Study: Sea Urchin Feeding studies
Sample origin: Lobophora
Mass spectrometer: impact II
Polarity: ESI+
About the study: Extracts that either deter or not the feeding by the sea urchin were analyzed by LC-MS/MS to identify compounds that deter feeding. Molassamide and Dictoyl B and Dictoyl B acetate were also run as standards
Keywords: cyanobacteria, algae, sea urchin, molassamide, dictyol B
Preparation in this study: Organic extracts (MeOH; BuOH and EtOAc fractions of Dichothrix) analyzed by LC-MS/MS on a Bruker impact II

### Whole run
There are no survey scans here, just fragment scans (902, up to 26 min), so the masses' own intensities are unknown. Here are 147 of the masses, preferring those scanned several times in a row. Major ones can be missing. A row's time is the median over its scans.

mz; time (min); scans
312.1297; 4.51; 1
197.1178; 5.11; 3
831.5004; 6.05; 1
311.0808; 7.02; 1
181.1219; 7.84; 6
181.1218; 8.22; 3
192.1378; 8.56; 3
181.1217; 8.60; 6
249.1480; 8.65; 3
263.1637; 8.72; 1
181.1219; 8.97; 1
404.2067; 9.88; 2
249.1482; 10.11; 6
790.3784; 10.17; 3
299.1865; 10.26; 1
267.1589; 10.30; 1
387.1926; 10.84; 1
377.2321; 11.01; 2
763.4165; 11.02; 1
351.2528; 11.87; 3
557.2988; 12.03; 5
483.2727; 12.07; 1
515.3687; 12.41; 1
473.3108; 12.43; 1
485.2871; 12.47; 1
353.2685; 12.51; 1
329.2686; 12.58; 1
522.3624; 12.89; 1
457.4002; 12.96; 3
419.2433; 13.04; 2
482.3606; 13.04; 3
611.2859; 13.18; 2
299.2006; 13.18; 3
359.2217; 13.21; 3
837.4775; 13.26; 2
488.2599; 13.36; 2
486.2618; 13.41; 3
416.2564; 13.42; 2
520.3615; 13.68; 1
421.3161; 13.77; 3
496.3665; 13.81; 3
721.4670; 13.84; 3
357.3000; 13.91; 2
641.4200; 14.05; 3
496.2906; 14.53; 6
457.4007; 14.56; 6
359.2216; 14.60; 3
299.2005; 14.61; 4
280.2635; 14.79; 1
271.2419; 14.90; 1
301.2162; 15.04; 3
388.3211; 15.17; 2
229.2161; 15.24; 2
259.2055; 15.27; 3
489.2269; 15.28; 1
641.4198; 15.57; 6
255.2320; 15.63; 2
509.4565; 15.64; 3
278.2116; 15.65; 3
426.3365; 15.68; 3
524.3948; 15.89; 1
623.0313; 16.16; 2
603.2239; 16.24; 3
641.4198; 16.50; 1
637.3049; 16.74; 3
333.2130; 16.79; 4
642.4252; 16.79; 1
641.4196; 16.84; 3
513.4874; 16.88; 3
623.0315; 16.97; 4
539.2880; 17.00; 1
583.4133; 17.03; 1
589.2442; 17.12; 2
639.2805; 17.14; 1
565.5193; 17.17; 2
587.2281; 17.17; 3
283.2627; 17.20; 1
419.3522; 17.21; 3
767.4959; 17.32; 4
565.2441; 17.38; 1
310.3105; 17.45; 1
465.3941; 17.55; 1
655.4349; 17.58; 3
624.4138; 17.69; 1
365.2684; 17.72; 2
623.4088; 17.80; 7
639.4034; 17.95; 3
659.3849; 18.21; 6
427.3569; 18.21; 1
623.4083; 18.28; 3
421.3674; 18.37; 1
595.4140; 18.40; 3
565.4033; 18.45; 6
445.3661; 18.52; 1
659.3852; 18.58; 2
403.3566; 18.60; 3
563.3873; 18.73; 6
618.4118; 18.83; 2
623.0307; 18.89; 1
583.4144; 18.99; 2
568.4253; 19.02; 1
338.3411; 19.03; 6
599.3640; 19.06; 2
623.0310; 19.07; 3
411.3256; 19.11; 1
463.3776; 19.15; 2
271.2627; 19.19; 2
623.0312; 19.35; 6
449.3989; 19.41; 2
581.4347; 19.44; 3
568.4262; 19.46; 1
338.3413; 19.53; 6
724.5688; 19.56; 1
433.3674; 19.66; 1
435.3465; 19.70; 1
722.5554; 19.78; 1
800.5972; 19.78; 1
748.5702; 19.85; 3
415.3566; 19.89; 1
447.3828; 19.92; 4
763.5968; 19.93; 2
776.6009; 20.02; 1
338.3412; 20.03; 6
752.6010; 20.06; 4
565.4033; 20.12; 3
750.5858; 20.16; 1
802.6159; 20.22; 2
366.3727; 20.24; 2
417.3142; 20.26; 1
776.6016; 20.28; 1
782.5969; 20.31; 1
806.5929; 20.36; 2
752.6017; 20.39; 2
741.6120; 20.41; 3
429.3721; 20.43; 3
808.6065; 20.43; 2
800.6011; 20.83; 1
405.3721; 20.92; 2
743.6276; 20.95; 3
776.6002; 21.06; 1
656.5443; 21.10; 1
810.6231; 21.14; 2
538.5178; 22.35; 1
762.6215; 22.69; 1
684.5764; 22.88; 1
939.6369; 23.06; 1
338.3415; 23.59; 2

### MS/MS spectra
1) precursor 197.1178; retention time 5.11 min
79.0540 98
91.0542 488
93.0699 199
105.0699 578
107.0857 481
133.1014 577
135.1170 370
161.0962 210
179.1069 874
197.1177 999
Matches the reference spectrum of Loliolide. Formula C11H16O3, ion [M+H]+, structure CC1(C)CC(O)CC2(C)OC(=O)C=C12.
Peak assignments:
79.0540: C6H7+ loss of C5H10O3
91.0542: C7H7+ loss of C4H10O3
93.0699: C7H9+ loss of C4H8O3
105.0699: C8H9+ loss of C3H8O3
107.0857: C8H11+ loss of C3H6O3
133.1014: C10H13+ loss of CH2O2 + H2O
135.1170: C10H15+ loss of CH2O3
161.0962: C11H13O+ loss of 2 H2O
179.1069: C11H15O2+ loss of H2O
197.1177: C11H17O3+ precursor

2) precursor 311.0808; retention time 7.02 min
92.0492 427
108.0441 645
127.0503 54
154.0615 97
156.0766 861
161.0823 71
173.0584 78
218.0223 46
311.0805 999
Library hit: Sulfadimethoxine; C12H14N4O4S; [M+H]+; COc1cc(NS(=O)(=O)c2ccc(N)cc2)nc(OC)n1.
Peak assignments:
92.0492: C6H6N+ (*c1ccc(N)cc1)
108.0441: C6H6NO+
127.0503: C5H7N2O2+ loss of C7H8N2O2S
154.0615: C6H8N3O2+ (*Nc1cc(OC)nc(OC)n1)
156.0766: C6H10N3O2+ (*Nc1cc(OC)nc(OC)n1)
218.0223: C6H8N3O4S+ (*S(=O)(=O)Nc1cc(OC)nc(OC)n1)
311.0805: C12H15N4O4S+ precursor

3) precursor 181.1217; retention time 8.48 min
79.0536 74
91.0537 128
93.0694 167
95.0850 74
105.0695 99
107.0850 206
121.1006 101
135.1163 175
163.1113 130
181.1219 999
Neutral formula C11H16O2 ([M+H]+); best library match Dihydroactinidiolide, SMILES CC1(C)CCCC2(C)OC(=O)C=C12.
Peak assignments:
79.0536: C6H7+ loss of C5H10O2
91.0537: C7H7+ loss of C4H10O2
93.0694: C7H9+ loss of C4H8O2
95.0850: C7H11+ loss of C4H6O2
105.0695: C8H9+ loss of C3H8O2
107.0850: C8H11+ loss of C3H6O2
121.1006: C9H13+ loss of C2H4O2
135.1163: C10H15+ loss of CH2O2
163.1113: C11H15O+ loss of H2O
181.1219: C11H17O2+ precursor

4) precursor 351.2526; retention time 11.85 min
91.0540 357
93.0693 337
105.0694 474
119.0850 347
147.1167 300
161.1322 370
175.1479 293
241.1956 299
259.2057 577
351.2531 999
A weak lead: MG 18:4, C21H34O4, [M+H]+. Estimated probability 0.69.
Peak assignments:
91.0540: C7H7+
93.0693: C7H9+
105.0694: C8H9+
119.0850: C9H11+
147.1167: C11H15+
161.1322: C12H17+ loss of C9H18O4
175.1479: C13H19+ loss of C8H16O4
241.1956: C18H25+
259.2057: C18H27O+ loss of C3H8O3
351.2531: C21H35O4+ precursor

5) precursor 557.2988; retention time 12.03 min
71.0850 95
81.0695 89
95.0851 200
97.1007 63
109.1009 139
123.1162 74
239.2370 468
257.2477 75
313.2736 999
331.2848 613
A weak lead: SQMG 16:0, C25H48O11S, [M+H]+. Estimated probability 0.63.
Peak assignments:
71.0850: C5H11+
81.0695: C6H9+
95.0851: C7H11+
97.1007: C7H13+
109.1009: C8H13+
123.1162: C9H15+
239.2370: C16H31O+
257.2477: C16H33O2+
313.2736: C19H37O3+
331.2848: C19H39O4+

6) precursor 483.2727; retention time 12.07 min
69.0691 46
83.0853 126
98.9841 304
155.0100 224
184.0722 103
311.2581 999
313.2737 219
A weak lead: LPG 16:1, C22H43O9P, [M+H]+. Estimated probability 0.55.
Peak assignments:
69.0691: C5H9+
83.0853: C6H11+
98.9841: H4O4P+
155.0100: C3H8O5P+
311.2581: C19H35O3+ loss of C3H9O6P
313.2737: C19H37O3+ loss of C3H7O6P

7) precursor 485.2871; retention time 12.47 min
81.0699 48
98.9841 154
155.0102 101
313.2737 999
A weak lead: LPG 16:0, C22H45O9P, [M+H]+. Estimated probability 0.69.
Peak assignments:
81.0699: C6H9+
98.9841: H4O4P+
155.0102: C3H8O5P+
313.2737: C19H37O3+ loss of C3H9O6P

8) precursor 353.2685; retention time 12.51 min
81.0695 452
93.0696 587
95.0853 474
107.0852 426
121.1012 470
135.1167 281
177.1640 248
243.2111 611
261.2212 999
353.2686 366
A weak lead: MG 18:3, C21H36O4, [M+H]+. Estimated probability 0.56.
Peak assignments:
81.0695: C6H9+
93.0696: C7H9+
95.0853: C7H11+
107.0852: C8H11+
121.1012: C9H13+
135.1167: C10H15+
177.1640: C13H21+ loss of C8H16O4
243.2111: C18H27+
261.2212: C18H29O+ loss of C3H8O3
353.2686: C21H37O4+ precursor

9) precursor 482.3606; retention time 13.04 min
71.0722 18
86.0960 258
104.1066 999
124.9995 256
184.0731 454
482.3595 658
Probably LPC O-16:0, C24H52NO6P, as [M+H]+. Estimated probability 0.84.
Peak assignments:
86.0960: C5H12N+
104.1066: C5H14NO+
124.9995: C2H6O4P+
184.0731: C5H15NO4P+
482.3595: C24H53NO6P+ precursor

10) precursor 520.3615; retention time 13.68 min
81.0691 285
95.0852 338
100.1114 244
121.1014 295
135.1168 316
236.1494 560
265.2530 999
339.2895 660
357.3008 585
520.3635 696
[M+H]+ of LDGTS 20:5, C30H49NO6 (rule-based lipid annotation).
Peak assignments:
81.0691: C6H9+
95.0852: C7H11+
100.1114: C6H14N+
121.1014: C9H13+
135.1168: C10H15+
236.1494: C10H22NO5+
265.2530: C18H33O+
339.2895: C21H39O3+ loss of C9H11NO3
357.3008: C21H41O4+ loss of C9H9NO2
520.3635: C30H50NO6+ precursor

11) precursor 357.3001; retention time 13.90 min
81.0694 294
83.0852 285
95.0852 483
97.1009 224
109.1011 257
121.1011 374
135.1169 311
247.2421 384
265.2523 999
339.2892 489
[M+H]+ of MG 18:1, C21H40O4; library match, given at the level the spectrum supports.
Peak assignments:
81.0694: C6H9+
83.0852: C6H11+
95.0852: C7H11+
97.1009: C7H13+
109.1011: C8H13+
121.1011: C9H13+
135.1169: C10H15+
247.2421: C18H31+
265.2523: C18H33O+ loss of C3H8O3
339.2892: C21H39O3+ loss of H2O

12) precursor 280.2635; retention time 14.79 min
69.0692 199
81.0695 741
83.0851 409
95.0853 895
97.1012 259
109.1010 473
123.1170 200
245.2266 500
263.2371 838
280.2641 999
Probably FA 18:2 amide, C18H33NO, as [M+H]+. Estimated probability 0.76.
Peak assignments:
69.0692: C5H9+
81.0695: C6H9+ loss of C12H25NO
83.0851: C6H11+ loss of C12H23NO
95.0853: C7H11+ loss of C11H23NO
97.1012: C7H13+ loss of C11H21NO
109.1010: C8H13+ loss of C10H21NO
123.1170: C9H15+ loss of C9H19NO
245.2266: C18H29+ loss of H2O + NH3
263.2371: C18H31O+ loss of NH3
280.2641: C18H34NO+ precursor

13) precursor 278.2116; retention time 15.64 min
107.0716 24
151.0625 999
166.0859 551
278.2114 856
Best structure, with high confidence: 2-Ethylhexyl 4-(dimethylamino)benzoate, CCCCC(CC)COC(=O)c1ccc(N(C)C)cc1 (C17H27NO2, [M+H]+). Estimated probability 0.92.
Candidates for C17H27NO2 [M+H]+, with the chance of each:
2-Ethylhexyl 4-(dimethylamino)benzoate, CCCCC(CC)COC(=O)c1ccc(N(C)C)cc1: 0.92
other: 0.08
Peak assignments:
151.0625: C8H9NO2+•
166.0859: C9H12NO2+ (*OC(=O)c1ccc(N(C)C)cc1)
278.2114: C17H28NO2+ precursor

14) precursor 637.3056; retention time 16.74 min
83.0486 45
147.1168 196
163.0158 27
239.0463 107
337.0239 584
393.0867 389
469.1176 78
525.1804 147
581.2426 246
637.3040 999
[M+H]+ of C33H50O8P2; best candidate, uncertain: CC(C)(C)c1ccc(OP2(=O)OCC3(CO2)COP(=O)(Oc2ccc(C(C)(C)C)cc2C(C)(C)C)OC3)c(C(C)(C)C)c1. Estimated probability 0.64.
Candidates for C33H50O8P2 [M+H]+, with the chance of each:
CC(C)(C)c1ccc(OP2(=O)OCC3(CO2)COP(=O)(Oc2ccc(C(C)(C)C)cc2C(C)(C)C)OC3)c(C(C)(C)C)c1: 0.64
other: 0.36
Peak assignments:
83.0486: C5H7O+
147.1168: C11H15+
163.0158: C5H8O4P+
239.0463: C11H12O4P+
337.0239: C11H15O8P2+
393.0867: C15H23O8P2+
469.1176: C21H27O8P2+ loss of C12H24
525.1804: C25H35O8P2+ loss of C8H16
581.2426: C29H43O8P2+ loss of C4H8
637.3040: C33H51O8P2+ precursor

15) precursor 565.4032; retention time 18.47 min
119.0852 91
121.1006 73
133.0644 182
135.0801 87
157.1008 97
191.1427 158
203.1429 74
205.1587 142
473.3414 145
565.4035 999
[M+H]+ of C40H52O2. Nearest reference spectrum Canthaxanthin (Euglenanone), CC(C=CC=C(C)C=CC1=C(C)C(=O)CCC1(C)C)=CC=CC=C(C)C=CC=C(C)C=CC1=C(C)C(=O)CCC1(C)C; the fit is partial, so an isomer is as likely.
Peak assignments:
119.0852: C9H11+
121.1006: C9H13+
133.0644: C9H9O+
157.1008: C12H13+
191.1427: C13H19O+
203.1429: C14H19O+
565.4035: C40H53O2+ precursor

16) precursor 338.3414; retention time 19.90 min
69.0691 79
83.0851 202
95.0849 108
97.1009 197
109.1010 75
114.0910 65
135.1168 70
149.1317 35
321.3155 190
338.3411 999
Level 3: C22H43NO | [M+H]+ | FA 22:1 amide or isomer.
Peak assignments:
69.0691: C5H9+
83.0851: C6H11+
95.0849: C7H11+
97.1009: C7H13+
109.1010: C8H13+
114.0910: C6H12NO+
135.1168: C10H15+
149.1317: C11H17+
321.3155: C22H41O+ loss of NH3
338.3411: C22H44NO+ precursor

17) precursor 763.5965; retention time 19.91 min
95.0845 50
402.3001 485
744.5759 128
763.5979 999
A weak lead: PE 36:1, C41H80NO8P, [M+NH4]+. Estimated probability 0.53.
Peak assignments:
95.0845: C7H11+
402.3001: C25H40NO3+
763.5979: C41H84N2O8P+ precursor

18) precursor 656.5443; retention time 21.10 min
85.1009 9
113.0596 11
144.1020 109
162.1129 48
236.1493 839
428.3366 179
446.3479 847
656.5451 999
DGTS 28:0, C38H73NO7, [M+H]+; DGTS or DGTA betaine lipid by its class-specific fragments.
Peak assignments:
144.1020: C7H14NO2+
162.1129: C7H16NO3+
236.1493: C10H22NO5+
428.3366: C24H46NO5+
446.3479: C24H48NO6+
656.5451: C38H74NO7+ precursor

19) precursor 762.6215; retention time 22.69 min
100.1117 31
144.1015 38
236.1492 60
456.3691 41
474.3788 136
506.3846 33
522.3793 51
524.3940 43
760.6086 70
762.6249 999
Level 3: DGTS 36:3 | C46H83NO7 | [M+H]+.
Peak assignments:
100.1117: C6H14N+
144.1015: C7H14NO2+
236.1492: C10H22NO5+
456.3691: C26H50NO5+
474.3788: C26H52NO6+
506.3846: C30H52NO5+
522.3793: C30H52NO6+
524.3940: C30H54NO6+
762.6249: C46H84NO7+ precursor

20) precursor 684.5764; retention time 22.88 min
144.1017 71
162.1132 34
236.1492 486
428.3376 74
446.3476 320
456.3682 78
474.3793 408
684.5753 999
DGTS or DGTA betaine lipid; DGTS 30:0; C40H77NO7; [M+H]+.
Peak assignments:
144.1017: C7H14NO2+
162.1132: C7H16NO3+
236.1492: C10H22NO5+
428.3376: C24H46NO5+
446.3476: C24H48NO6+
456.3682: C26H50NO5+
474.3793: C26H52NO6+
684.5753: C40H78NO7+ precursor

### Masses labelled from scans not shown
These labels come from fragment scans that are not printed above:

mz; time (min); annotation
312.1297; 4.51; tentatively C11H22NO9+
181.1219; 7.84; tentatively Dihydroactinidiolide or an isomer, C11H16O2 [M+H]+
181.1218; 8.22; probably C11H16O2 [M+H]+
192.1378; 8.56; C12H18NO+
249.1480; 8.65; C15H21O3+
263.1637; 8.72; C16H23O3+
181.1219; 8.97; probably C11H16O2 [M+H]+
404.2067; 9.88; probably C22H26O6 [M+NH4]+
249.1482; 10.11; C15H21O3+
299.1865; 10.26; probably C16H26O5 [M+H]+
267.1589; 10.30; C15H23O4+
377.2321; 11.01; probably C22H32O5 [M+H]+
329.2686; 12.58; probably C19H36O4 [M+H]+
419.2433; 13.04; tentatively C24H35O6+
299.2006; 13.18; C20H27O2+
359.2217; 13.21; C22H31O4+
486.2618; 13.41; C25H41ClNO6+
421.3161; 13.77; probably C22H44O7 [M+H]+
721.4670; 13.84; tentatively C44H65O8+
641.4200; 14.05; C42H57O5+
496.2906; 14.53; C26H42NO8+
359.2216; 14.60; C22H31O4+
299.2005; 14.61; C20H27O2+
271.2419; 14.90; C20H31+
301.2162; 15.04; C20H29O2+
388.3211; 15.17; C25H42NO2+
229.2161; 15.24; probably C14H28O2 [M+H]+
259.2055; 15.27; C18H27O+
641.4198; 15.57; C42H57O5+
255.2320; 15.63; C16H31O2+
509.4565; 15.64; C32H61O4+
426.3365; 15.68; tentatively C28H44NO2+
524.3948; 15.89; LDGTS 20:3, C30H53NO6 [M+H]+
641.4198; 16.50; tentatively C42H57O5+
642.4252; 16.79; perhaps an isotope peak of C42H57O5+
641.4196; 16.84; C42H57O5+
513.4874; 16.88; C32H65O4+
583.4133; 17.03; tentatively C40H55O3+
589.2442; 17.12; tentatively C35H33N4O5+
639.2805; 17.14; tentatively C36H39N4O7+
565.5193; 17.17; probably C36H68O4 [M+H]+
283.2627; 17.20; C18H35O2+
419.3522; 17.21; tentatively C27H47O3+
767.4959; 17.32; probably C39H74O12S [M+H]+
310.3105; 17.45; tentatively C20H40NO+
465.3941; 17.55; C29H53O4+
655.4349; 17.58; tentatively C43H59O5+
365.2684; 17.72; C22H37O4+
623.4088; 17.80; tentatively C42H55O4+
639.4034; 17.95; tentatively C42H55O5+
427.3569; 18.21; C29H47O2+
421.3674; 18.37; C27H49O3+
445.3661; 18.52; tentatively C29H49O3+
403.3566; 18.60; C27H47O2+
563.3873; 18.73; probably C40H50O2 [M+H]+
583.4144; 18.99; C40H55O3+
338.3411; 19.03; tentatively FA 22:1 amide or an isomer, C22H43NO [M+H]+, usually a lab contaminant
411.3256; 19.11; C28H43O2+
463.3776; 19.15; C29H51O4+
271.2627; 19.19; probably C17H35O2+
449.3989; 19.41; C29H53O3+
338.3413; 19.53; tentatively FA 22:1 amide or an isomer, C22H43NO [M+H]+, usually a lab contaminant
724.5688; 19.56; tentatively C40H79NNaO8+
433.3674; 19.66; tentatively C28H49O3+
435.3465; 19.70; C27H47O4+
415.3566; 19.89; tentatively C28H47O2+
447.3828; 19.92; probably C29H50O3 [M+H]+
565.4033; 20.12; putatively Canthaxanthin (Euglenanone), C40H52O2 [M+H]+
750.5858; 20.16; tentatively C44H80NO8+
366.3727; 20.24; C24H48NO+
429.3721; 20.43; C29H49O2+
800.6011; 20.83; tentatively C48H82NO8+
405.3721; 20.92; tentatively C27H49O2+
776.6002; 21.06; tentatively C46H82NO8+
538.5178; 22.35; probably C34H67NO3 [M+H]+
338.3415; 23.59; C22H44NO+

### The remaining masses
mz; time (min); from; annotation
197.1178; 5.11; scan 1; putatively Loliolide, C11H16O3 [M+H]+
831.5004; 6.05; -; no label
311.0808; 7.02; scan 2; putatively Sulfadimethoxine, C12H14N4O4S [M+H]+, often an added standard
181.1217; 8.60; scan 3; putatively Dihydroactinidiolide, C11H16O2 [M+H]+
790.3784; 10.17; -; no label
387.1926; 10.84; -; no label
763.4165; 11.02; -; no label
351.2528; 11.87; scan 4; tentatively MG 18:4, C21H34O4 [M+H]+
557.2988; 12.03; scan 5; tentatively SQMG 16:0, C25H48O11S [M+H]+
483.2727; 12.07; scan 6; tentatively LPG 16:1, C22H43O9P [M+H]+
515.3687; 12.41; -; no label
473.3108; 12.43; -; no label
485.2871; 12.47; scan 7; tentatively LPG 16:0, C22H45O9P [M+H]+
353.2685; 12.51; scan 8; tentatively MG 18:3, C21H36O4 [M+H]+
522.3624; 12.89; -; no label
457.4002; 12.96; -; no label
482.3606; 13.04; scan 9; likely LPC O-16:0, C24H52NO6P [M+H]+
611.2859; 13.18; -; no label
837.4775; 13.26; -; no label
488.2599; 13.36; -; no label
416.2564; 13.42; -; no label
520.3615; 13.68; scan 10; LDGTS 20:5, C30H49NO6 [M+H]+
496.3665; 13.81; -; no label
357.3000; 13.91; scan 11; putatively MG 18:1, C21H40O4 [M+H]+
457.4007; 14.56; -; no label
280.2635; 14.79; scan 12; likely FA 18:2 amide, C18H33NO [M+H]+
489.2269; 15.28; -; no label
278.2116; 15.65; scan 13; 2-Ethylhexyl 4-(dimethylamino)benzoate, C17H27NO2 [M+H]+
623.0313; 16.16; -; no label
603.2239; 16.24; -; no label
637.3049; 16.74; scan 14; tentatively CC(C)(C)c1ccc(OP2(=O)OCC3(CO2)COP(=O)(Oc2ccc(C(C)(C)C)cc2C(C)(C)C)OC3)c(C(C)(C)C)c1, C33H50O8P2 [M+H]+, usually a lab contaminant
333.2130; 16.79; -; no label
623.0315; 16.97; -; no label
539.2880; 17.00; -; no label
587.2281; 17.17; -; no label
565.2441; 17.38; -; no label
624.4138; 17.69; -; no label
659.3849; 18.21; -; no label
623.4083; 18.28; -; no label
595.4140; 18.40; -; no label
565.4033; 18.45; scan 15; tentatively Canthaxanthin (Euglenanone) or an isomer, C40H52O2 [M+H]+
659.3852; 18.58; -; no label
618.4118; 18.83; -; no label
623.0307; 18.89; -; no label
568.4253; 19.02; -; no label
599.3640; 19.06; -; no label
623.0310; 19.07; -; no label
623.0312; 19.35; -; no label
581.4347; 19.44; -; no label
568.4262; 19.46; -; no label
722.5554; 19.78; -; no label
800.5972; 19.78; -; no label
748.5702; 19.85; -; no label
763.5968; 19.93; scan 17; tentatively PE 36:1, C41H80NO8P [M+NH4]+
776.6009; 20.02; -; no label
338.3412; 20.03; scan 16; tentatively FA 22:1 amide or an isomer, C22H43NO [M+H]+, usually a lab contaminant
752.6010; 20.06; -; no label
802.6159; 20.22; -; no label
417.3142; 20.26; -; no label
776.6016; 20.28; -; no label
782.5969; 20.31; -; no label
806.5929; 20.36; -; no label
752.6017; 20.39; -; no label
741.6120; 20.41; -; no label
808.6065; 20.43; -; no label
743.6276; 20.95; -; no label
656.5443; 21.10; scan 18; DGTS 28:0, C38H73NO7 [M+H]+
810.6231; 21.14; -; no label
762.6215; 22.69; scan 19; DGTS 36:3, C46H83NO7 [M+H]+
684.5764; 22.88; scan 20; DGTS 30:0, C40H77NO7 [M+H]+
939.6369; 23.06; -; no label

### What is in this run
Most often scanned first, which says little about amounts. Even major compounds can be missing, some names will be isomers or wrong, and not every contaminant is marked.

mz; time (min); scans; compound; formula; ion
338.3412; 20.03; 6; tentatively FA 22:1 amide or an isomer, usually a lab contaminant; C22H43NO; [M+H]+
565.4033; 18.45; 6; tentatively Canthaxanthin (Euglenanone) or an isomer; C40H52O2; [M+H]+
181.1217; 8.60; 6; putatively Dihydroactinidiolide; C11H16O2; [M+H]+
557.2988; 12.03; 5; tentatively SQMG 16:0; C25H48O11S; [M+H]+
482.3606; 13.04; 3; likely LPC O-16:0; C24H52NO6P; [M+H]+
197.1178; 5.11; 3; putatively Loliolide; C11H16O3; [M+H]+
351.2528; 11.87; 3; tentatively MG 18:4; C21H34O4; [M+H]+
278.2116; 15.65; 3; 2-Ethylhexyl 4-(dimethylamino)benzoate; C17H27NO2; [M+H]+
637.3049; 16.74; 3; tentatively CC(C)(C)c1ccc(OP2(=O)OCC3(CO2)COP(=O)(Oc2ccc(C(C)(C)C)cc2C(C)(C)C)OC3)c(C(C)(C)C)c1, usually a lab contaminant; C33H50O8P2; [M+H]+
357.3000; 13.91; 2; putatively MG 18:1; C21H40O4; [M+H]+
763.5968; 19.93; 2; tentatively PE 36:1; C41H80NO8P; [M+NH4]+
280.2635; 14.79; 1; likely FA 18:2 amide; C18H33NO; [M+H]+
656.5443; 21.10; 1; DGTS 28:0; C38H73NO7; [M+H]+
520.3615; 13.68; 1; LDGTS 20:5; C30H49NO6; [M+H]+
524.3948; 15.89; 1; LDGTS 20:3; C30H53NO6; [M+H]+
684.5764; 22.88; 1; DGTS 30:0; C40H77NO7; [M+H]+
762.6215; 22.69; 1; DGTS 36:3; C46H83NO7; [M+H]+
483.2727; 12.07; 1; tentatively LPG 16:1; C22H43O9P; [M+H]+
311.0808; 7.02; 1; putatively Sulfadimethoxine, often an added standard; C12H14N4O4S; [M+H]+
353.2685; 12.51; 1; tentatively MG 18:3; C21H36O4; [M+H]+
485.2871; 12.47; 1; tentatively LPG 16:0; C22H45O9P; [M+H]+